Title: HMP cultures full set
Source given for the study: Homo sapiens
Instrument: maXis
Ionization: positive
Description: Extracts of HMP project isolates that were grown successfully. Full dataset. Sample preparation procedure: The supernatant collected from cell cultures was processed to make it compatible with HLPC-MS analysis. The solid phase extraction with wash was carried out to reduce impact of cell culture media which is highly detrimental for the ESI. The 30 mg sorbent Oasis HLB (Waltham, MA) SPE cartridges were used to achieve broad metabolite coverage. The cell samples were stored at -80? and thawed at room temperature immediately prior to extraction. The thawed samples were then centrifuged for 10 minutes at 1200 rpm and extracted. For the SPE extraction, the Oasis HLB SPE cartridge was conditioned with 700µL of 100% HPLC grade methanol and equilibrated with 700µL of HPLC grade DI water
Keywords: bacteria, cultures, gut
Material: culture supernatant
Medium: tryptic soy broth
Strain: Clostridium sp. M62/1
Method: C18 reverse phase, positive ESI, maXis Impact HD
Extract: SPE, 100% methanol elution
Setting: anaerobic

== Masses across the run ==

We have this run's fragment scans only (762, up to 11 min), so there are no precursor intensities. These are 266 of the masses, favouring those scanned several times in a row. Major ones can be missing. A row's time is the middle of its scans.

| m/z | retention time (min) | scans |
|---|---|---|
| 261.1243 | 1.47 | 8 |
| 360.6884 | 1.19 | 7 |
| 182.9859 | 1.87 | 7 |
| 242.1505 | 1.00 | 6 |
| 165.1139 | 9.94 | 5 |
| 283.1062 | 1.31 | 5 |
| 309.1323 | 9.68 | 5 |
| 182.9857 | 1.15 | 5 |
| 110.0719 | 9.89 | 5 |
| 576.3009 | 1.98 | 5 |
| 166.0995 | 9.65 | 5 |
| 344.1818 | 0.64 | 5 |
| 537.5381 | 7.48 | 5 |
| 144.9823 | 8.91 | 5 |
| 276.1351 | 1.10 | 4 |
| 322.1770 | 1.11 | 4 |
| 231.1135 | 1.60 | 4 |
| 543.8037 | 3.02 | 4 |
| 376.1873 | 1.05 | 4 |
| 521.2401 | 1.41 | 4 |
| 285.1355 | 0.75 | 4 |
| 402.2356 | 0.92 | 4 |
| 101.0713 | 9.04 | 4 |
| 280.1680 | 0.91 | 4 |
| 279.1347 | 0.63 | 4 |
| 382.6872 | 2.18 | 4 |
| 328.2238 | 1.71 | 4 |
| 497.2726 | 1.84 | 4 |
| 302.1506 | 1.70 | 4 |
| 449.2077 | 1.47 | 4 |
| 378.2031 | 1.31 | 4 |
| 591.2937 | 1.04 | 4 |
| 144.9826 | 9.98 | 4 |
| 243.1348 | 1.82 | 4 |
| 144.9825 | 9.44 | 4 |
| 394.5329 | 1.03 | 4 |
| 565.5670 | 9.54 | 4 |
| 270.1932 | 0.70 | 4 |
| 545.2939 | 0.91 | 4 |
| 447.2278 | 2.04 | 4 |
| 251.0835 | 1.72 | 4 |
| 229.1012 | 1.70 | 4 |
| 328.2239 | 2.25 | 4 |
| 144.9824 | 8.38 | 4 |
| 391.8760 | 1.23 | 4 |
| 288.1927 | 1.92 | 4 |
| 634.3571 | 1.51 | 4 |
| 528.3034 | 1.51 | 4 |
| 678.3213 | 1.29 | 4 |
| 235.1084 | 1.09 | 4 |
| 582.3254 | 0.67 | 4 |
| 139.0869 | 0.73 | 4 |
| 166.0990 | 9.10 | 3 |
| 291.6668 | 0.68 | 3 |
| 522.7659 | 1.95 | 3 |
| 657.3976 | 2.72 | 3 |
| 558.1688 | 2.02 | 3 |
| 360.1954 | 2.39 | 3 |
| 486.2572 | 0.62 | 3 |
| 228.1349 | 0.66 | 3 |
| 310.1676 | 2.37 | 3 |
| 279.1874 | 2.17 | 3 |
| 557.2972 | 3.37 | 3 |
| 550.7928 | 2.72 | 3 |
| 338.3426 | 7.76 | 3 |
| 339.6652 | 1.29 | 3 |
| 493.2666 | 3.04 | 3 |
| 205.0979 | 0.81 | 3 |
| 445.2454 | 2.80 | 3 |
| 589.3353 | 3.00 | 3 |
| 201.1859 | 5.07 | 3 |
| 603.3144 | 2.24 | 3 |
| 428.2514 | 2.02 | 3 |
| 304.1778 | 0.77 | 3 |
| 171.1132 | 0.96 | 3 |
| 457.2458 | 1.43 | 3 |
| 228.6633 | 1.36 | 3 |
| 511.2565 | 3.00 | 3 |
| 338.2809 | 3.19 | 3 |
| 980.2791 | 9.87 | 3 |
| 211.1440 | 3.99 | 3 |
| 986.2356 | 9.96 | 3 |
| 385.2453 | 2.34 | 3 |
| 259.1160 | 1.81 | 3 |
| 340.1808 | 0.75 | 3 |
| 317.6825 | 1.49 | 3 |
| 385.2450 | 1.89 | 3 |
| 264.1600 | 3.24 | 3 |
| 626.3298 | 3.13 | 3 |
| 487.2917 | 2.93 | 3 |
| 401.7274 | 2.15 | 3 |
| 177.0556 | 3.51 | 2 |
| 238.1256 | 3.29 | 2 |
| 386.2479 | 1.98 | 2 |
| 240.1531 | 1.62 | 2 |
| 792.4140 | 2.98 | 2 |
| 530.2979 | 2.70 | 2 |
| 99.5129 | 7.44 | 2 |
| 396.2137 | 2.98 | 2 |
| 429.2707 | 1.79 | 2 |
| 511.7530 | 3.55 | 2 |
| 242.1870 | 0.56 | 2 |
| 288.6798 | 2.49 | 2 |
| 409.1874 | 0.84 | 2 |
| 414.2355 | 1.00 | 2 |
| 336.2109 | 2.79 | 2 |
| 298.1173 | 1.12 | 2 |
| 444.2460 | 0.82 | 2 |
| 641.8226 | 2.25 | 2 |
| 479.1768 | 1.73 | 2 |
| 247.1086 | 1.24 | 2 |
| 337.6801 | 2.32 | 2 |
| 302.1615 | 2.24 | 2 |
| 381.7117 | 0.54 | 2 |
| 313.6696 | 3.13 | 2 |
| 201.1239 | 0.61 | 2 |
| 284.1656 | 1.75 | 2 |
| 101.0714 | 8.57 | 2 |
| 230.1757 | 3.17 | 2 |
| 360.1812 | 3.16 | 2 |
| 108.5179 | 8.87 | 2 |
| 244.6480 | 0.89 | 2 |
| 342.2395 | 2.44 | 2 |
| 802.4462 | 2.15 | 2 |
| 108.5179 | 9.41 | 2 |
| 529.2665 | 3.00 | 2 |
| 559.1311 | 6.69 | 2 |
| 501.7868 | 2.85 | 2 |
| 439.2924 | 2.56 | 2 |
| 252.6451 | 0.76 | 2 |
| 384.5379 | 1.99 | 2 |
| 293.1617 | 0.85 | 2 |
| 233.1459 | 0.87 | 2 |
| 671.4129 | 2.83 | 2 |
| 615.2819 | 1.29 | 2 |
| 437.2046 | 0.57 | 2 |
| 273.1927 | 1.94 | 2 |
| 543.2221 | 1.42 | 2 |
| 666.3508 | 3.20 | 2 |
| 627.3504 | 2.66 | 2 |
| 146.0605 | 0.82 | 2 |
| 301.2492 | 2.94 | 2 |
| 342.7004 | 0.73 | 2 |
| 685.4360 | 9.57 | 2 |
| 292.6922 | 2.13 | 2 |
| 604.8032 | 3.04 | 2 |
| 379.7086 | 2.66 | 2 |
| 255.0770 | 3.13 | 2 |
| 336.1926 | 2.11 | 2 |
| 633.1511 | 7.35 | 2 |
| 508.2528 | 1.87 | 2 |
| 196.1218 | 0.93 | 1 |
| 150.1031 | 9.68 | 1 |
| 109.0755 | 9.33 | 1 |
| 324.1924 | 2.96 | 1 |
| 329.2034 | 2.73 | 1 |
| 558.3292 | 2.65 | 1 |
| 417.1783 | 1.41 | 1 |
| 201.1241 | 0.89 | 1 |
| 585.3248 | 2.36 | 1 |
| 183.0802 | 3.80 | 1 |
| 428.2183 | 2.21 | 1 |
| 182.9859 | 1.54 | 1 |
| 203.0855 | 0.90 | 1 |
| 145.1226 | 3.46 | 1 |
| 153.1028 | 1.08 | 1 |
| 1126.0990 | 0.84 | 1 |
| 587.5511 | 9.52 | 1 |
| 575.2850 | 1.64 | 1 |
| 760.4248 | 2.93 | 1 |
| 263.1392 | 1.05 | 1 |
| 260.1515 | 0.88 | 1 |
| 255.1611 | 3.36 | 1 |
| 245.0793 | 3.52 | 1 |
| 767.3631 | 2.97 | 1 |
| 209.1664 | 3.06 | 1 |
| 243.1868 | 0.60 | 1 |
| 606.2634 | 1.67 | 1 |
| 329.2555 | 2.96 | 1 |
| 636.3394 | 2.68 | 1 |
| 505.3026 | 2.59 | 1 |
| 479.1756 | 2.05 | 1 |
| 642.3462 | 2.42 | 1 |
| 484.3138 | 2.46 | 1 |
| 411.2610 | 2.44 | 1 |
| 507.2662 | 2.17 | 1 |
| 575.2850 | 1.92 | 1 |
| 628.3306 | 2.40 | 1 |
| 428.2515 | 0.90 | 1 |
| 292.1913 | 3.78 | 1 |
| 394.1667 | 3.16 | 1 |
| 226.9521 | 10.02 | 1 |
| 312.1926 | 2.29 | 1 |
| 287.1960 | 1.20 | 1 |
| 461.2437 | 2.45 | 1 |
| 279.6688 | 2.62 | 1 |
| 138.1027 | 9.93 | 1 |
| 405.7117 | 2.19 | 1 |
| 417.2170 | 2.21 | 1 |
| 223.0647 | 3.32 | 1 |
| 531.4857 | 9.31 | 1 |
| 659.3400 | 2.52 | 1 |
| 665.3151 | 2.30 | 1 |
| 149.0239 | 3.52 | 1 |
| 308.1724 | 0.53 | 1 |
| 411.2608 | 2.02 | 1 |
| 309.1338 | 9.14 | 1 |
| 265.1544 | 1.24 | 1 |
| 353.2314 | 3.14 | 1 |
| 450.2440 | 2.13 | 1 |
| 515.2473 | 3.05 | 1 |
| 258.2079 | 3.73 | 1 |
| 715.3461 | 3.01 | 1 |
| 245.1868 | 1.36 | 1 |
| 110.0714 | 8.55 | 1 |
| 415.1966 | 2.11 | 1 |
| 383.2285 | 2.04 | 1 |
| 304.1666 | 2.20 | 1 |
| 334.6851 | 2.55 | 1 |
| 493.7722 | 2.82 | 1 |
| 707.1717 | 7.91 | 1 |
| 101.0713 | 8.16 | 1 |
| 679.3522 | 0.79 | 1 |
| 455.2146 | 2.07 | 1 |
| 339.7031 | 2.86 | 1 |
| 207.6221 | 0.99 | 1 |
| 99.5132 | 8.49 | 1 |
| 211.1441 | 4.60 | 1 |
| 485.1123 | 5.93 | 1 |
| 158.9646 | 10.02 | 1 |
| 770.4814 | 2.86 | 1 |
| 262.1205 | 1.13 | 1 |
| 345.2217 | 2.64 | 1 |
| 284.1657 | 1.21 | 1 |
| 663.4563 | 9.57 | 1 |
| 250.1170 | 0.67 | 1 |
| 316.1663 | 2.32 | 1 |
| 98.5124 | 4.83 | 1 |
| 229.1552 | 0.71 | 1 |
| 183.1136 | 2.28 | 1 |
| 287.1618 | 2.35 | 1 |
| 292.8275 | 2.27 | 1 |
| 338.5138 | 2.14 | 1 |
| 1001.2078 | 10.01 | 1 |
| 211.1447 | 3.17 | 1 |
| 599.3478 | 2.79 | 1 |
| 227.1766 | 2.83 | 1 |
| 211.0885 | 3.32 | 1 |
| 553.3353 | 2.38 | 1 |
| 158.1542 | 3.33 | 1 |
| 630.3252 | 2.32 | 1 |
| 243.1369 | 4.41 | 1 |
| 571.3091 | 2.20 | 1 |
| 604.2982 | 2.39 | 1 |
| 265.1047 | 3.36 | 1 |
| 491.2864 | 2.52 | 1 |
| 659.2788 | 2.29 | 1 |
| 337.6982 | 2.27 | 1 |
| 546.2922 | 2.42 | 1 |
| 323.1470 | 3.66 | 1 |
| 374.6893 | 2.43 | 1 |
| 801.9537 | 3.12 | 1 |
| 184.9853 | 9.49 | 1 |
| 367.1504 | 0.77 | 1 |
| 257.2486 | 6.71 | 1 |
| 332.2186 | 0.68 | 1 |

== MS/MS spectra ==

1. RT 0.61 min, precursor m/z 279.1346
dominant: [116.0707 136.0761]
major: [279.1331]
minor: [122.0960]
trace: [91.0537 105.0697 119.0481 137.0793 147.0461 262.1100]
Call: C14H18N2O4, [M+H]+: tyrosyl-proline or an isomer (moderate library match). NC(Cc1ccc(O)cc1)C(=O)N1CCCC1C(=O)O.
Annotated peaks: 91.0537 C7H7+; 116.0707 C5H10NO2+; 119.0481 C8H7O+; 136.0761 C8H10NO+; 279.1331 C14H19N2O4+ (precursor)

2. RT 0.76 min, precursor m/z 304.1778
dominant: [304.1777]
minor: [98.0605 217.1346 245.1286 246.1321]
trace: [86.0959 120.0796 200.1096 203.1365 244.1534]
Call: [M+H]+ of C15H21N5O2; probably N=C(N)NCCCC1NC(=O)C(Cc2ccccc2)NC1=O or a near isomer. Estimated probability 0.73. Class: Carboxylic acids and derivatives.
Annotated peaks: 86.0959 C5H12N+; 98.0605 C5H8NO+; 120.0796 C8H10N+; 217.1346 C13H17N2O+ (loss of C2H5N3O); 244.1534 C13H18N5+ (loss of C2H4O2); 245.1286 C14H17N2O2+ (loss of CH5N3); 304.1777 C15H22N5O2+ (precursor)

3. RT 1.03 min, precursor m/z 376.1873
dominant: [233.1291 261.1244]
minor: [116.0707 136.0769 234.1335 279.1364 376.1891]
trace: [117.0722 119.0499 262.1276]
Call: [M+H]+ of C19H25N3O5; probably Pro-Tyr-Pro, O=C(NC(Cc1ccc(O)cc1)C(=O)N1CCCC1C(=O)O)C1CCCN1 or a near isomer. Estimated probability 0.74.
Annotated peaks: 116.0707 C5H10NO2+; 233.1291 C13H17N2O2+; 261.1244 C14H17N2O3+; 279.1364 C17H17N3O+•; 376.1891 C19H26N3O5+ (precursor)

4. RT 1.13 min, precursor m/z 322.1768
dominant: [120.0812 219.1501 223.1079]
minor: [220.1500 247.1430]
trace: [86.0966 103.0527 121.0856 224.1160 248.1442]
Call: [M+H]+ of C16H23N3O4; probably Val-Phe-Gly, CC(C)C(N)C(=O)NC(Cc1ccccc1)C(=O)NCC(=O)O or a near isomer. Estimated probability 0.79. Class: Polypeptides.
Annotated peaks: 120.0812 C8H10N+; 219.1501 C13H19N2O+; 223.1079 C11H15N2O3+ (loss of C5H9NO); 224.1160 C14H14N3+; 247.1430 C14H19N2O2+ (loss of C2H5NO2)

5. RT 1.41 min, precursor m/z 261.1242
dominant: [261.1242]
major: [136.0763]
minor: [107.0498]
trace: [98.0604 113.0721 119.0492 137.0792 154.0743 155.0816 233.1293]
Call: Level 3: C14H16N2O3 | [M+H]+ | cyclo(tyrosyl-prolyl) or isomer | O=C1C(Cc2ccc(O)cc2)N=C(O)C2CCCN12.
Annotated peaks: 98.0604 C5H8NO+; 107.0498 C7H7O+; 119.0492 C8H7O+; 136.0763 C8H10NO+; 154.0743 C7H10N2O2+•; 155.0816 C7H11N2O2+; 233.1293 C13H17N2O2+ (loss of CO); 261.1242 C14H17N2O3+ (precursor)

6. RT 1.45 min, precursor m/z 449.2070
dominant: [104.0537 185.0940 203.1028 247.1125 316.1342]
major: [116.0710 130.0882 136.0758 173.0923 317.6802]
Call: [M+H]+ of C18H32N4O7S; probably CSCCC(NC(=O)C(NC(=O)C(N)C(C)O)C(C)O)C(=O)N1CCCC1C(=O)O or a near isomer. Estimated probability 0.75. Class: Carboxylic acids and derivatives.
Annotated peaks: 104.0537 C4H10NS+; 116.0710 C5H10NO2+; 136.0758 C8H10NO+; 173.0923 C7H13N2O3+; 185.0940 C11H11N3+•; 203.1028 C8H15N2O4+; 247.1125 C15H19OS+

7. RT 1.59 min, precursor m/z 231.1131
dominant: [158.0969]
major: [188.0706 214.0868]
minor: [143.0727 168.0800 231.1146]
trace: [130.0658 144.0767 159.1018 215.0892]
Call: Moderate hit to Tetrahydroharman-3-carboxylic acid, CC1NC(C(=O)O)Cc2c1[nH]c1ccccc21; C13H14N2O2 as [M+H]+. The formula is firmer than the structure.
Annotated peaks: 130.0658 C9H8N+; 143.0727 C10H9N+•; 158.0969 C11H12N+ (loss of C2H3NO2); 168.0800 C12H10N+ (loss of CH5NO2); 188.0706 C11H10NO2+ (loss of C2H5N); 214.0868 C13H12NO2+ (loss of NH3); 231.1146 C13H15N2O2+ (precursor)

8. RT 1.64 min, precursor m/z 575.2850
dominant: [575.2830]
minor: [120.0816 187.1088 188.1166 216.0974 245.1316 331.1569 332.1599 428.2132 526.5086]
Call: [M+H]+ of C27H38N6O8; a weak lead is NC(=O)CCC(NC(=O)C1CCCN1C(=O)C1CCCN1C(=O)C(N)Cc1ccccc1)C(=O)NC(CO)C(=O)O or something close to it. Estimated probability 0.66. Class: Polypeptides. This scan alone may not settle the call.
Annotated peaks: 120.0816 C8H10N+; 187.1088 C11H13N3+•; 188.1166 C11H14N3+; 216.0974 C8H14N3O4+; 245.1316 C19H17+; 331.1569 C8H23N6O8+; 332.1599 C17H22N3O4+; 428.2132 C18H30N5O7+; 575.2830 C27H39N6O8+ (precursor)

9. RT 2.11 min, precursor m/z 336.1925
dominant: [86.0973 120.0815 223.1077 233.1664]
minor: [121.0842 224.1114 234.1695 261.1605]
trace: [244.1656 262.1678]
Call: [M+H]+ of C17H25N3O4; a weak lead is Leu-Phe-Gly, CC(C)CC(N)C(=O)NC(Cc1ccccc1)C(=O)NCC(=O)O or something close to it. Estimated probability 0.52. Class: Polypeptides.
Candidates for C17H25N3O4 [M+H]+, with the chance of each: 0.38 Leu-Phe-Gly, CC(C)CC(N)C(=O)NC(Cc1ccccc1)C(=O)NCC(=O)O; 0.07 Ile-Phe-Gly, CCC(C)C(N)C(=O)NC(Cc1ccccc1)C(=O)NCC(=O)O; 0.55 none of these
Annotated peaks: 86.0973 C5H12N+; 120.0815 C8H10N+; 223.1077 C11H15N2O3+; 244.1656 C11H22N3O3+ (loss of C6H4O); 261.1605 C15H21N2O2+ (loss of C2H5NO2)

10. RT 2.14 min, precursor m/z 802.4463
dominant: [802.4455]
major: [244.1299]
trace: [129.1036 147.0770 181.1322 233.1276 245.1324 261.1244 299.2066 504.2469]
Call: [M+H]+ of C38H59N9O10; a weak lead is CC(NC(=O)C(N)CCCCN)C(=O)NC(C(=O)N1CCCC1C(=O)NC(Cc1ccc(O)cc1)C(=O)N1CCCC1C(=O)NC(CCC(N)=O)C(=O)O)C(C)C or something close to it. Estimated probability 0.56. Class: Carboxylic acids and derivatives.
Annotated peaks: 147.0770 C5H11N2O3+; 181.1322 C10H17N2O+; 233.1276 C13H17N2O2+; 299.2066 C14H27N4O3+; 802.4455 C38H60N9O10+ (precursor)

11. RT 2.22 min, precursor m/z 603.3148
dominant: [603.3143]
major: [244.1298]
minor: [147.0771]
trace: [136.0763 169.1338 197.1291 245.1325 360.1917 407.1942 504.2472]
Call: [M+H]+ of C29H42N6O8; probably CC(C)C(N)C(=O)N1CCCC1C(=O)NC(Cc1ccc(O)cc1)C(=O)N1CCCC1C(=O)NC(CCC(N)=O)C(=O)O or a near isomer. Estimated probability 0.77. Class: Polypeptides.
Annotated peaks: 136.0763 C8H10NO+; 147.0771 C5H11N2O3+; 169.1338 C9H17N2O+; 197.1291 C10H17N2O2+; 360.1917 C19H26N3O4+; 603.3143 C29H43N6O8+ (precursor)

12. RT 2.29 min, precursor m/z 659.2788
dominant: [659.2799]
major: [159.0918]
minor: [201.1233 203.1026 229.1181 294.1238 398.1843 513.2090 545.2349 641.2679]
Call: [M+H]+ of C29H38N8O10; probably NC(=O)CCC(NC(=O)C(CC(=O)O)NC(=O)C(Cc1c[nH]c2ccccc12)NC(=O)C1CCCN1C(=O)C(N)CC(N)=O)C(=O)O or a near isomer. Estimated probability 0.71. Class: Polypeptides.
Annotated peaks: 159.0918 C10H11N2+; 201.1233 C9H17N2O3+; 294.1238 C17H16N3O2+; 545.2349 C25H33N6O8+; 641.2679 C29H37N8O9+ (loss of H2O); 659.2799 C29H39N8O10+ (precursor)

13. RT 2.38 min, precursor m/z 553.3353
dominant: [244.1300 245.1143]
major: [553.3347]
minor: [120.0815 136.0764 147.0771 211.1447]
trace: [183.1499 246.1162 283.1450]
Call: [M+H]+ of C26H44N6O7; a weak lead is CC(C)CC(N)C(=O)N1CCCC1C(=O)NC(C(=O)N1CCCC1C(=O)NC(CCC(N)=O)C(=O)O)C(C)C or something close to it. Estimated probability 0.58.
Annotated peaks: 120.0815 C8H10N+; 136.0764 C8H10NO+; 147.0771 C5H11N2O3+; 183.1499 C10H19N2O+; 211.1447 C11H19N2O2+; 283.1450 C17H19N2O2+; 553.3347 C26H45N6O7+ (precursor)

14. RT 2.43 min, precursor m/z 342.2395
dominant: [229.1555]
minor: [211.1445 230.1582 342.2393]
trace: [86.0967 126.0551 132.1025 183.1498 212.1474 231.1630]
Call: diprotin A, C17H31N3O4, [M+H]+, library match (level 2). SMILES CCC(C)C(N)C(=O)N1CCCC1C(=O)NC(C(=O)O)C(C)CC No standard was run, so an isomer is possible.
Annotated peaks: 86.0967 C5H12N+; 126.0551 C6H8NO2+; 132.1025 C6H14NO2+; 183.1498 C10H19N2O+; 211.1445 C11H19N2O2+; 229.1555 C11H21N2O3+; 342.2393 C17H32N3O4+ (precursor)

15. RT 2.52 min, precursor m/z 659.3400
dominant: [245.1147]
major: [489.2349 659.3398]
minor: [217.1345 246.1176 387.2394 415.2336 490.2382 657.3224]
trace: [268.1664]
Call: [M+H]+ of C32H46N6O9; probably CC(NC(=O)C(N)C(C)C)C(=O)N1CCCC1C(=O)NC(Cc1ccccc1)C(=O)N1CCCC1C(=O)NC(CCC(=O)O)C(=O)O or a near isomer. Estimated probability 0.78. Class: Carboxylic acids and derivatives.
Annotated peaks: 217.1345 C13H17N2O+; 659.3398 C32H47N6O9+ (precursor)

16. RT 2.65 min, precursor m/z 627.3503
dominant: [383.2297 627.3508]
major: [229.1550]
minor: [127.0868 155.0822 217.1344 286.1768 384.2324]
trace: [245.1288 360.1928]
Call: [M+H]+ of C32H46N6O7; probably Isoleucine, L-prolyl-phenylalanyl-prolylglycyl-prolyl-, CCC(C)C(NC(=O)C1CCCN1C(=O)CNC(=O)C1CCCN1C(=O)C(Cc1ccccc1)NC(=O)C1CCCN1)C(=O)O or a near isomer. Estimated probability 0.71. Class: Polypeptides.
Annotated peaks: 127.0868 C6H11N2O+; 155.0822 C7H11N2O2+; 217.1344 C13H17N2O+; 229.1550 C11H21N2O3+; 245.1288 C14H17N2O2+; 627.3508 C32H47N6O7+ (precursor)

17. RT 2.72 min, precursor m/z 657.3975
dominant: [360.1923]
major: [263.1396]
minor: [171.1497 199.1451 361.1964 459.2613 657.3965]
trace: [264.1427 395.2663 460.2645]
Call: [M+H]+ of C34H52N6O7; probably CC(C)C(N)C(=O)NC(C(=O)NC(C(=O)N1CCCC1C(=O)N1CCCC1C(=O)NC(Cc1ccccc1)C(=O)O)C(C)C)C(C)C or a near isomer. Estimated probability 0.72. Class: Polypeptides.
Annotated peaks: 171.1497 C9H19N2O+; 199.1451 C10H19N2O2+; 263.1396 C14H19N2O3+; 459.2613 C24H35N4O5+; 657.3965 C34H53N6O7+ (precursor)

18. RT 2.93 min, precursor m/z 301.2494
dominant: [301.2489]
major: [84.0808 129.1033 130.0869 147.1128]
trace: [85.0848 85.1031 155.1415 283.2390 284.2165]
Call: [M+H]+ of C16H32N2O3; a weak lead is Lys-C10:0, CCCCCCCCCC(=O)NC(CCCCN)C(=O)O or something close to it. Estimated probability 0.69. Class: Carboxylic acids and derivatives. This scan alone may not settle the call.
Candidates for C16H32N2O3 [M+H]+, with the chance of each: 0.35 Lys-C10:0, CCCCCCCCCC(=O)NC(CCCCN)C(=O)O; 0.65 none of these
Annotated peaks: 84.0808 C5H10N+; 130.0869 C6H12NO2+; 147.1128 C6H15N2O2+; 155.1415 C10H19O+; 283.2390 C16H31N2O2+ (loss of H2O); 301.2489 C16H33N2O3+ (precursor)

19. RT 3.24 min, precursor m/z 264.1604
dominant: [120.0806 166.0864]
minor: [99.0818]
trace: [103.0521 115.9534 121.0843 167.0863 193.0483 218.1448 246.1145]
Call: Putatively Phe-C6:0 (C15H21NO3, [M+H]+): CCCCCC(=O)NC(Cc1ccccc1)C(=O)O.
Annotated peaks: 120.0806 C8H10N+ phenylalanine immonium; 166.0864 C9H12NO2+ (*NC(Cc1ccccc1)C(=O)O); 167.0863 C13H11+

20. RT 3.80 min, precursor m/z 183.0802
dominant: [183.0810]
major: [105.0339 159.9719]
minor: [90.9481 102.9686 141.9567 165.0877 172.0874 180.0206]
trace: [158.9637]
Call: [M+H]+ of C13H10O; a weak lead is Benzophenone, O=C(c1ccccc1)c1ccccc1 or something close to it.

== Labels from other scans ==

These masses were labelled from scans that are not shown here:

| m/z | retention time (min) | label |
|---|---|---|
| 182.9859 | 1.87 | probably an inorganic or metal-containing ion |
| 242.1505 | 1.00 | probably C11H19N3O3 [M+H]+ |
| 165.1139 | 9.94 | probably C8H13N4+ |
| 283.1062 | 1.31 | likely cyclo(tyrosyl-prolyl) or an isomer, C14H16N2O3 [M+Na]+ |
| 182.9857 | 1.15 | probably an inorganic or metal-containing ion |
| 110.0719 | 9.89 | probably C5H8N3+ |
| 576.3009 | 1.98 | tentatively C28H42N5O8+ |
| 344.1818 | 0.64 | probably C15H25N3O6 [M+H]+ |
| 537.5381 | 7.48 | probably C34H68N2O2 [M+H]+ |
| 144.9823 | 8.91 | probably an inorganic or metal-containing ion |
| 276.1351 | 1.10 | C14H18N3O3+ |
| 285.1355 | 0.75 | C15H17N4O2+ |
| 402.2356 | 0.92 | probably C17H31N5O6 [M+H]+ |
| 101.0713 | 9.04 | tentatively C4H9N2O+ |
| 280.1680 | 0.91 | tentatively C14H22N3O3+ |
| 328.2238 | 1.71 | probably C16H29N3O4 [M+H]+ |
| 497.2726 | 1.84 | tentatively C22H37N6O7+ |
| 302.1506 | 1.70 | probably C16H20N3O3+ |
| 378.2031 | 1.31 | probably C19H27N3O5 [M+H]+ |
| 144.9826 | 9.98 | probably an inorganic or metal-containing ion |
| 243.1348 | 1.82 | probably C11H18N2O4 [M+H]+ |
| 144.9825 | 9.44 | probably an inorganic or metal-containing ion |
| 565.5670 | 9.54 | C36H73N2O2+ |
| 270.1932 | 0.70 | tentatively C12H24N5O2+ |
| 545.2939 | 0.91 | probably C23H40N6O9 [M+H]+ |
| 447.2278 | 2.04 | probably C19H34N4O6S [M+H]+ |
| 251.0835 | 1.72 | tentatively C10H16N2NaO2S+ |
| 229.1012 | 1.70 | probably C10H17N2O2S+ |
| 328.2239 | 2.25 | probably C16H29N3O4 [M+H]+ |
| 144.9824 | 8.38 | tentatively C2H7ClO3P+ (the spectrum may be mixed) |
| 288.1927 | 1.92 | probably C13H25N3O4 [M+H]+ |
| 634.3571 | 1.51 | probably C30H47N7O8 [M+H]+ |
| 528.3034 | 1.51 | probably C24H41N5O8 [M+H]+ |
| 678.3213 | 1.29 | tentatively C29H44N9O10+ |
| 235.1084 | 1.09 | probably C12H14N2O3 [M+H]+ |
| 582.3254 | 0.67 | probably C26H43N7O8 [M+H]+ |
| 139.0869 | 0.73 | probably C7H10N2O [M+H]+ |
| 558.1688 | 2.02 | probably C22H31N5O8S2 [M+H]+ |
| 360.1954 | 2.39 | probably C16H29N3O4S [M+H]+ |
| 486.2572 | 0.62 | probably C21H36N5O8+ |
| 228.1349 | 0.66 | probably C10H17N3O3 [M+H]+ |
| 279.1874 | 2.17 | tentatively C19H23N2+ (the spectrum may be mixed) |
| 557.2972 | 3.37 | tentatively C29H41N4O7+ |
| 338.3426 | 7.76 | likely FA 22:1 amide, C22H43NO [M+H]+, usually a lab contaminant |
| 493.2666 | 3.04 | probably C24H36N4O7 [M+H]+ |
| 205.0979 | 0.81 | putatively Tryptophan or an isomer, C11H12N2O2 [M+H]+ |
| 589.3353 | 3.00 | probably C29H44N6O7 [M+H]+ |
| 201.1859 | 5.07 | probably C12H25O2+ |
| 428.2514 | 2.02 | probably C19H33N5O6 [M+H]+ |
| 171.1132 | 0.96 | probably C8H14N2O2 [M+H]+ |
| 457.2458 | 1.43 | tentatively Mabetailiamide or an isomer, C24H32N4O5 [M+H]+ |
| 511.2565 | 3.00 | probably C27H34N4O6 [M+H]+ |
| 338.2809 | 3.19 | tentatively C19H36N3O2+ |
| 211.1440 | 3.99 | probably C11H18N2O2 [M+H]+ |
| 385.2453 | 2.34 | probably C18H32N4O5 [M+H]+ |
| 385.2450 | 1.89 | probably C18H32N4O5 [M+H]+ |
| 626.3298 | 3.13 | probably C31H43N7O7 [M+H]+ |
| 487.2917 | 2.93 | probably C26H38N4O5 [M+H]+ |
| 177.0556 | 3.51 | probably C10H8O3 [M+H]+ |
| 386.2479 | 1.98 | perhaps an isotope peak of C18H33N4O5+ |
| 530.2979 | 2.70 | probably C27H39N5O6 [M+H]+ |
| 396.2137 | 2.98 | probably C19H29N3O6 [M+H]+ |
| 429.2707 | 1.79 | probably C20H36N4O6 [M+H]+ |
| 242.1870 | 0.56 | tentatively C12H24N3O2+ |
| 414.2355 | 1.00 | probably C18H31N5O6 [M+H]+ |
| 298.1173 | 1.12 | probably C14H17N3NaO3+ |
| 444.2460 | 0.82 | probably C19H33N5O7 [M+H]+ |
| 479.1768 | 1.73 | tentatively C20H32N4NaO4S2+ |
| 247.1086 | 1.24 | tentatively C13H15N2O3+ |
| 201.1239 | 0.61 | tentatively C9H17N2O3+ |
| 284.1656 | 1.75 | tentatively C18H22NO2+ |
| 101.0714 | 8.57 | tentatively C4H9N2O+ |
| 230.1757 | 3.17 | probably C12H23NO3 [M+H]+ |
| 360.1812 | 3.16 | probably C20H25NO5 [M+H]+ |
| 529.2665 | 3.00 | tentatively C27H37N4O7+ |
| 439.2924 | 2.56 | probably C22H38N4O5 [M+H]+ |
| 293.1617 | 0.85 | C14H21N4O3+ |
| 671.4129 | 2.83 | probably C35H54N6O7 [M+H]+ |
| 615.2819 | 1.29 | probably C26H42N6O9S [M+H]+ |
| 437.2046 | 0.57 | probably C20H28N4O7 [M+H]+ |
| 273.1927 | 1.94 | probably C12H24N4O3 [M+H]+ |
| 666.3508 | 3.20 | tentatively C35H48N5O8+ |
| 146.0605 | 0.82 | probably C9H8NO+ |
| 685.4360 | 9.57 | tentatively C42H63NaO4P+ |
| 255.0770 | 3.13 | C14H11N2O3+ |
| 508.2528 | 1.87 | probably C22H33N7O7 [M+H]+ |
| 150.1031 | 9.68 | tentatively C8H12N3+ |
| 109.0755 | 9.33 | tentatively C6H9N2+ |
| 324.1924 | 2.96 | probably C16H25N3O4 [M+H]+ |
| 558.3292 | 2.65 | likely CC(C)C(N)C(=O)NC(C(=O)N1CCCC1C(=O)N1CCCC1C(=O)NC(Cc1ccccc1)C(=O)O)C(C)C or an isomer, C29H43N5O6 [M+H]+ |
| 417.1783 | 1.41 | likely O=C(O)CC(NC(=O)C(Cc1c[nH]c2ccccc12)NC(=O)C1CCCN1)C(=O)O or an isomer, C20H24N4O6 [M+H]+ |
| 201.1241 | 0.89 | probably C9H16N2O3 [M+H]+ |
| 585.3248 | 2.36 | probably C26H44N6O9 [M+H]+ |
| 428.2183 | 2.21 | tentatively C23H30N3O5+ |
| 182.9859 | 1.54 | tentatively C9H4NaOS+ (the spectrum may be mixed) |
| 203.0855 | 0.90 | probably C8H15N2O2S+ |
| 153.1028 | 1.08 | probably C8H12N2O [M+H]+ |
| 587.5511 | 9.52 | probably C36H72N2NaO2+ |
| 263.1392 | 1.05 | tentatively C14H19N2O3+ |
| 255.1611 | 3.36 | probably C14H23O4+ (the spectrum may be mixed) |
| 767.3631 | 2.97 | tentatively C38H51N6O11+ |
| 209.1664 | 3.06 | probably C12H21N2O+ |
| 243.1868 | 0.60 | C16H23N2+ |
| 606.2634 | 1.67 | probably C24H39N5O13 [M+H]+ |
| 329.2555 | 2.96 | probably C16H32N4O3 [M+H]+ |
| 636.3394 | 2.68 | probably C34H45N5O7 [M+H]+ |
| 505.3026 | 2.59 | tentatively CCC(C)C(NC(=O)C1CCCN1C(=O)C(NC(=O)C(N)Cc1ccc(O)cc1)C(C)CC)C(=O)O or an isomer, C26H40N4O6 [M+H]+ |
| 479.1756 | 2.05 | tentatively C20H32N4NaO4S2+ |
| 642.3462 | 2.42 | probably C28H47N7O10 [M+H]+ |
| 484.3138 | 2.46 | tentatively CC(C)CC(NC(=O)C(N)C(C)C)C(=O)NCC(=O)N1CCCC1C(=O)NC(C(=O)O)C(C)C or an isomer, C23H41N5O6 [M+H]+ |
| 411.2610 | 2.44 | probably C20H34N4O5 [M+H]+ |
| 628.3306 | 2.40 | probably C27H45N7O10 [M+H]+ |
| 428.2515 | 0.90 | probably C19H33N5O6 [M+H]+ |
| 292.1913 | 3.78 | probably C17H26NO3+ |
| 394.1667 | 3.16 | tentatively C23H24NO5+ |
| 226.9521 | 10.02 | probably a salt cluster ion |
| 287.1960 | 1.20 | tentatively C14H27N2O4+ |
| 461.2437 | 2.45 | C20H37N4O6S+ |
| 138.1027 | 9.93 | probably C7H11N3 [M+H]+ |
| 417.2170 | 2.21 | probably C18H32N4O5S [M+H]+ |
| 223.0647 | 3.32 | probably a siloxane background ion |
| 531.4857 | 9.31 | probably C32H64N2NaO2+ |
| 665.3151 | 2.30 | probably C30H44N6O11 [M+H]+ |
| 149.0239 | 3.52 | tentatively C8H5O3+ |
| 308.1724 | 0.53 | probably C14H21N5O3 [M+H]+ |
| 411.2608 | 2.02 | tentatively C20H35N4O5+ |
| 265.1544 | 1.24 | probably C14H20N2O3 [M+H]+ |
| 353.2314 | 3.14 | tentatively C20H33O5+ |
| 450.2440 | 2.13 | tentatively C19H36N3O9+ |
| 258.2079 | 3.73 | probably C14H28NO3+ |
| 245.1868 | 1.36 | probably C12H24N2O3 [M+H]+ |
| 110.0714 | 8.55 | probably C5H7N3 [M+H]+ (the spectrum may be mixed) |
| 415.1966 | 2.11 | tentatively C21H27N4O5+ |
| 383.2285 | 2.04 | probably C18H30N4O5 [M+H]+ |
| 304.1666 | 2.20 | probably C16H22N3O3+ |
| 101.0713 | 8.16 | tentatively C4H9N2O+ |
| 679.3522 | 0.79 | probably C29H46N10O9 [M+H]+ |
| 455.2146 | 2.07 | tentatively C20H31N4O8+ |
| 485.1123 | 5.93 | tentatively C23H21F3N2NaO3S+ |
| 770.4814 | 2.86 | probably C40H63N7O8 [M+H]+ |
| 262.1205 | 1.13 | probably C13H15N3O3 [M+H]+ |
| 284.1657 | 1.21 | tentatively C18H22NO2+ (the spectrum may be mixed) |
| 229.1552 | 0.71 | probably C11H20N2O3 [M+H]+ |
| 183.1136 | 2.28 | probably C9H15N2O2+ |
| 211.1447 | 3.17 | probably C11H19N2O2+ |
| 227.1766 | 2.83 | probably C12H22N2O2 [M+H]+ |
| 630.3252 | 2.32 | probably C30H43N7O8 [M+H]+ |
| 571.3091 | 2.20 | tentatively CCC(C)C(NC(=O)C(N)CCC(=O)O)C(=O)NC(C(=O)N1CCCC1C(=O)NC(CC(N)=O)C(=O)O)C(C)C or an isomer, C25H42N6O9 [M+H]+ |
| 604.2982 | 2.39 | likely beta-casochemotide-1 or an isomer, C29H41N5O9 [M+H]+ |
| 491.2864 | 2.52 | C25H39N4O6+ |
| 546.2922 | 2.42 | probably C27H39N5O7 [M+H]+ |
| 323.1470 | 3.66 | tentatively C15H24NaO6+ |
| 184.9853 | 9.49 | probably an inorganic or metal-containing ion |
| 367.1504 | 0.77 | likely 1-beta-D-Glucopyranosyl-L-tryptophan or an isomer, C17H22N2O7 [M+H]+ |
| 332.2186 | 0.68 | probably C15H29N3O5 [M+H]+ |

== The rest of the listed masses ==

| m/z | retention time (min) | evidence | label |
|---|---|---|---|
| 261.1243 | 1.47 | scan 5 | tentatively cyclo(tyrosyl-prolyl) or an isomer, C14H16N2O3 [M+H]+ |
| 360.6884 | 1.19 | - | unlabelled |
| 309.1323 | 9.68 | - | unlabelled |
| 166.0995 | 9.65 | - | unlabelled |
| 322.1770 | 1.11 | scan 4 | likely Val-Phe-Gly or an isomer, C16H23N3O4 [M+H]+ |
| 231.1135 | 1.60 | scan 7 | tentatively Tetrahydroharman-3-carboxylic acid or an isomer, C13H14N2O2 [M+H]+ |
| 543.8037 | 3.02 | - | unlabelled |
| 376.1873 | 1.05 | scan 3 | likely Pro-Tyr-Pro or an isomer, C19H25N3O5 [M+H]+ |
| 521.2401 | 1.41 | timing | probably [2M+H]+ of the molecule that gives 261.1243 (tentatively cyclo(tyrosyl-prolyl) or an isomer) |
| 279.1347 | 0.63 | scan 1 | tentatively tyrosyl-proline or an isomer, C14H18N2O4 [M+H]+ |
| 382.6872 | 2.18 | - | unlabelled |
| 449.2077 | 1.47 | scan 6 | likely CSCCC(NC(=O)C(NC(=O)C(N)C(C)O)C(C)O)C(=O)N1CCCC1C(=O)O or an isomer, C18H32N4O7S [M+H]+ |
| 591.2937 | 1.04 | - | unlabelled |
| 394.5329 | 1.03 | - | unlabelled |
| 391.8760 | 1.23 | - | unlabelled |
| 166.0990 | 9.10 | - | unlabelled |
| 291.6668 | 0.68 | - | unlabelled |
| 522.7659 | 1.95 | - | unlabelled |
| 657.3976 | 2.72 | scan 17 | likely CC(C)C(N)C(=O)NC(C(=O)NC(C(=O)N1CCCC1C(=O)N1CCCC1C(=O)NC(Cc1ccccc1)C(=O)O)C(C)C)C(C)C or an isomer, C34H52N6O7 [M+H]+ |
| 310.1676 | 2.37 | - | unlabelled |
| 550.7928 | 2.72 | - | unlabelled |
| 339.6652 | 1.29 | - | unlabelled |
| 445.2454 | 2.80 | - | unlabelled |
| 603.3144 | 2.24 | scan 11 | likely CC(C)C(N)C(=O)N1CCCC1C(=O)NC(Cc1ccc(O)cc1)C(=O)N1CCCC1C(=O)NC(CCC(N)=O)C(=O)O or an isomer, C29H42N6O8 [M+H]+ |
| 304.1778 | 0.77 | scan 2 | likely N=C(N)NCCCC1NC(=O)C(Cc2ccccc2)NC1=O or an isomer, C15H21N5O2 [M+H]+ |
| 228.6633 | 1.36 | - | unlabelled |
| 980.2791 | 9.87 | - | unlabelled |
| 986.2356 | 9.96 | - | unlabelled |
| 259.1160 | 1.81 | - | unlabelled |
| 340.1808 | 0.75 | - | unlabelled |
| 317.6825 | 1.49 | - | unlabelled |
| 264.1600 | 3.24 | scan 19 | putatively Phe-C6:0, C15H21NO3 [M+H]+ |
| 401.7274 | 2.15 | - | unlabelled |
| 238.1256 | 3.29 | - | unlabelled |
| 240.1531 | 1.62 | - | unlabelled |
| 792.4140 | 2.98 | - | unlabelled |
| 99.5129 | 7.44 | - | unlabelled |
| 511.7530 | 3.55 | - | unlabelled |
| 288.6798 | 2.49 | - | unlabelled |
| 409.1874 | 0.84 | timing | probably [2M+H]+ of the molecule that gives 205.0979 (putatively Tryptophan or an isomer) |
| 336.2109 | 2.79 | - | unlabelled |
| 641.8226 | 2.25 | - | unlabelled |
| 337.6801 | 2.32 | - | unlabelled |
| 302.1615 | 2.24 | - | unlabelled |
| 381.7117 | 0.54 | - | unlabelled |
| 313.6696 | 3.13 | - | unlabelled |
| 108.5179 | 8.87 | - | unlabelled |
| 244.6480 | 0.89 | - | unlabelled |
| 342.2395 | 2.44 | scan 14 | putatively diprotin A or an isomer, C17H31N3O4 [M+H]+ |
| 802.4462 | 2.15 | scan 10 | tentatively CC(NC(=O)C(N)CCCCN)C(=O)NC(C(=O)N1CCCC1C(=O)NC(Cc1ccc(O)cc1)C(=O)N1CCCC1C(=O)NC(CCC(N)=O)C(=O)O)C(C)C or an isomer, C38H59N9O10 [M+H]+ |
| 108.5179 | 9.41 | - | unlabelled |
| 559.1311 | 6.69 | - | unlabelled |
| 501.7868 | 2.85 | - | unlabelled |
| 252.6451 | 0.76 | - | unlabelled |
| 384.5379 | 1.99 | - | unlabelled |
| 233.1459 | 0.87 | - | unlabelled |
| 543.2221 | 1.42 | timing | probably [2M+Na]+ of the molecule that gives 261.1243 (tentatively cyclo(tyrosyl-prolyl) or an isomer) |
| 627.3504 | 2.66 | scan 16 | likely Isoleucine, L-prolyl-phenylalanyl-prolylglycyl-prolyl- or an isomer, C32H46N6O7 [M+H]+ |
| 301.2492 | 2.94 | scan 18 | tentatively Lys-C10:0 or an isomer, C16H32N2O3 [M+H]+ |
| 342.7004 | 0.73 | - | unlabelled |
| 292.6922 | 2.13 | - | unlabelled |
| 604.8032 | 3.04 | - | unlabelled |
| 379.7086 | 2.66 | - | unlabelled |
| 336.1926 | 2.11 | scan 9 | tentatively Leu-Phe-Gly or an isomer, C17H25N3O4 [M+H]+ |
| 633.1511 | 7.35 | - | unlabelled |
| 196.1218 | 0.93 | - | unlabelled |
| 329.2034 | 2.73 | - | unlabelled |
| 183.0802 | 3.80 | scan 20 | tentatively Benzophenone or an isomer, C13H10O [M+H]+, usually a lab contaminant |
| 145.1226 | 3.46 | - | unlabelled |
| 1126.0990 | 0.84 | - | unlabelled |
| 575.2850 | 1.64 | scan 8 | tentatively NC(=O)CCC(NC(=O)C1CCCN1C(=O)C1CCCN1C(=O)C(N)Cc1ccccc1)C(=O)NC(CO)C(=O)O or an isomer, C27H38N6O8 [M+H]+ |
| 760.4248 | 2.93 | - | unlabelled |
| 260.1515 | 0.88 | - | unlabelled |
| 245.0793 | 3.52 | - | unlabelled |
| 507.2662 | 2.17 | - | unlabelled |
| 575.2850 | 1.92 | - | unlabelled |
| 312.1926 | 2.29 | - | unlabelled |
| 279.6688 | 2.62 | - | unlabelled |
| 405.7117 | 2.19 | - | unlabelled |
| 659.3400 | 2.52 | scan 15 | likely CC(NC(=O)C(N)C(C)C)C(=O)N1CCCC1C(=O)NC(Cc1ccccc1)C(=O)N1CCCC1C(=O)NC(CCC(=O)O)C(=O)O or an isomer, C32H46N6O9 [M+H]+ |
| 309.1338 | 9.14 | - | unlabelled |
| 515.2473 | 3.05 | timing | probably [M+Na]+ of the molecule that gives 493.2666 (C24H36N4O7) |
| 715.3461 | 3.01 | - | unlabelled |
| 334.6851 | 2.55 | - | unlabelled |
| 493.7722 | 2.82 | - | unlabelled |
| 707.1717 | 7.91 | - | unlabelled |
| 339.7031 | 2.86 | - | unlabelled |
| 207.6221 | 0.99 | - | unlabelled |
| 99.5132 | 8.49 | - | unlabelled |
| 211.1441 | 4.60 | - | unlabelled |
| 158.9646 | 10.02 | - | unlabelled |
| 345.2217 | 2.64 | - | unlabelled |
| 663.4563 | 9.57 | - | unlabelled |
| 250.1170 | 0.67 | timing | probably [M+Na]+ of the molecule that gives 228.1349 (C10H17N3O3) |
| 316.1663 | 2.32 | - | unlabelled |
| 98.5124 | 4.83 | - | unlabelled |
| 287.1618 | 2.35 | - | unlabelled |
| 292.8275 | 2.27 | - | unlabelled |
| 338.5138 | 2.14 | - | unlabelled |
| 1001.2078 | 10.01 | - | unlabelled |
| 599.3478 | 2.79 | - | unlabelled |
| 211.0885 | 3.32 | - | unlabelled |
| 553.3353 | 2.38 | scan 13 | tentatively CC(C)CC(N)C(=O)N1CCCC1C(=O)NC(C(=O)N1CCCC1C(=O)NC(CCC(N)=O)C(=O)O)C(C)C or an isomer, C26H44N6O7 [M+H]+ |
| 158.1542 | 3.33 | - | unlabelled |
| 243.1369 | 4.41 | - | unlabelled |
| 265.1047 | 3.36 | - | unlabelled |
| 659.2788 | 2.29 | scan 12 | likely NC(=O)CCC(NC(=O)C(CC(=O)O)NC(=O)C(Cc1c[nH]c2ccccc12)NC(=O)C1CCCN1C(=O)C(N)CC(N)=O)C(=O)O or an isomer, C29H38N8O10 [M+H]+ |
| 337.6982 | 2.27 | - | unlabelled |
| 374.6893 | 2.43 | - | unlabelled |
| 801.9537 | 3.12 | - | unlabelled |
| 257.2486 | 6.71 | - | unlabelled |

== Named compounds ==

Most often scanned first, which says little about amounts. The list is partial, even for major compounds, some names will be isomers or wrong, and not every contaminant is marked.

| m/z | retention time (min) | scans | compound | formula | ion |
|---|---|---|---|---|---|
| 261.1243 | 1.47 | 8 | tentatively cyclo(tyrosyl-prolyl) or an isomer | C14H16N2O3 | [M+H]+ |
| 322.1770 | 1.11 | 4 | likely Val-Phe-Gly or an isomer | C16H23N3O4 | [M+H]+ |
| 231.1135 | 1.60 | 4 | tentatively Tetrahydroharman-3-carboxylic acid or an isomer | C13H14N2O2 | [M+H]+ |
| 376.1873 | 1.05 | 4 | likely Pro-Tyr-Pro or an isomer | C19H25N3O5 | [M+H]+ |
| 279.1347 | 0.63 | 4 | tentatively tyrosyl-proline or an isomer | C14H18N2O4 | [M+H]+ |
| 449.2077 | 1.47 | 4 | likely CSCCC(NC(=O)C(NC(=O)C(N)C(C)O)C(C)O)C(=O)N1CCCC1C(=O)O or an isomer | C18H32N4O7S | [M+H]+ |
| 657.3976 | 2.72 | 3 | likely CC(C)C(N)C(=O)NC(C(=O)NC(C(=O)N1CCCC1C(=O)N1CCCC1C(=O)NC(Cc1ccccc1)C(=O)O)C(C)C)C(C)C or an isomer | C34H52N6O7 | [M+H]+ |
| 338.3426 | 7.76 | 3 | likely FA 22:1 amide, usually a lab contaminant | C22H43NO | [M+H]+ |
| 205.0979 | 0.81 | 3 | putatively Tryptophan or an isomer | C11H12N2O2 | [M+H]+ |
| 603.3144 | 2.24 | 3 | likely CC(C)C(N)C(=O)N1CCCC1C(=O)NC(Cc1ccc(O)cc1)C(=O)N1CCCC1C(=O)NC(CCC(N)=O)C(=O)O or an isomer | C29H42N6O8 | [M+H]+ |
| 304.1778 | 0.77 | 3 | likely N=C(N)NCCCC1NC(=O)C(Cc2ccccc2)NC1=O or an isomer | C15H21N5O2 | [M+H]+ |
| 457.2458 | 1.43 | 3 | tentatively Mabetailiamide or an isomer | C24H32N4O5 | [M+H]+ |
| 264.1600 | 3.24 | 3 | putatively Phe-C6:0 | C15H21NO3 | [M+H]+ |
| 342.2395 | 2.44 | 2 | putatively diprotin A or an isomer | C17H31N3O4 | [M+H]+ |
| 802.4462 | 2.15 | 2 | tentatively CC(NC(=O)C(N)CCCCN)C(=O)NC(C(=O)N1CCCC1C(=O)NC(Cc1ccc(O)cc1)C(=O)N1CCCC1C(=O)NC(CCC(N)=O)C(=O)O)C(C)C or an isomer | C38H59N9O10 | [M+H]+ |
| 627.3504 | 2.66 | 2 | likely Isoleucine, L-prolyl-phenylalanyl-prolylglycyl-prolyl- or an isomer | C32H46N6O7 | [M+H]+ |
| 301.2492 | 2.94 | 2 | tentatively Lys-C10:0 or an isomer | C16H32N2O3 | [M+H]+ |
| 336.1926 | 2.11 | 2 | tentatively Leu-Phe-Gly or an isomer | C17H25N3O4 | [M+H]+ |
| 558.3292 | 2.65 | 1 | likely CC(C)C(N)C(=O)NC(C(=O)N1CCCC1C(=O)N1CCCC1C(=O)NC(Cc1ccccc1)C(=O)O)C(C)C or an isomer | C29H43N5O6 | [M+H]+ |
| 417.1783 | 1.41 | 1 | likely O=C(O)CC(NC(=O)C(Cc1c[nH]c2ccccc12)NC(=O)C1CCCN1)C(=O)O or an isomer | C20H24N4O6 | [M+H]+ |
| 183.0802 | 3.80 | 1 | tentatively Benzophenone or an isomer, usually a lab contaminant | C13H10O | [M+H]+ |
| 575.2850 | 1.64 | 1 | tentatively NC(=O)CCC(NC(=O)C1CCCN1C(=O)C1CCCN1C(=O)C(N)Cc1ccccc1)C(=O)NC(CO)C(=O)O or an isomer | C27H38N6O8 | [M+H]+ |
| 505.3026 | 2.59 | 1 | tentatively CCC(C)C(NC(=O)C1CCCN1C(=O)C(NC(=O)C(N)Cc1ccc(O)cc1)C(C)CC)C(=O)O or an isomer | C26H40N4O6 | [M+H]+ |
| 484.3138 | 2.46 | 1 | tentatively CC(C)CC(NC(=O)C(N)C(C)C)C(=O)NCC(=O)N1CCCC1C(=O)NC(C(=O)O)C(C)C or an isomer | C23H41N5O6 | [M+H]+ |
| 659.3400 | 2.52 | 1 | likely CC(NC(=O)C(N)C(C)C)C(=O)N1CCCC1C(=O)NC(Cc1ccccc1)C(=O)N1CCCC1C(=O)NC(CCC(=O)O)C(=O)O or an isomer | C32H46N6O9 | [M+H]+ |
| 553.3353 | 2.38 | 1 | tentatively CC(C)CC(N)C(=O)N1CCCC1C(=O)NC(C(=O)N1CCCC1C(=O)NC(CCC(N)=O)C(=O)O)C(C)C or an isomer | C26H44N6O7 | [M+H]+ |
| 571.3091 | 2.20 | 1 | tentatively CCC(C)C(NC(=O)C(N)CCC(=O)O)C(=O)NC(C(=O)N1CCCC1C(=O)NC(CC(N)=O)C(=O)O)C(C)C or an isomer | C25H42N6O9 | [M+H]+ |
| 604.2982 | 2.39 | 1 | likely beta-casochemotide-1 or an isomer | C29H41N5O9 | [M+H]+ |
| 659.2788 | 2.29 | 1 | likely NC(=O)CCC(NC(=O)C(CC(=O)O)NC(=O)C(Cc1c[nH]c2ccccc12)NC(=O)C1CCCN1C(=O)C(N)CC(N)=O)C(=O)O or an isomer | C29H38N8O10 | [M+H]+ |
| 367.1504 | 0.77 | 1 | likely 1-beta-D-Glucopyranosyl-L-tryptophan or an isomer | C17H22N2O7 | [M+H]+ |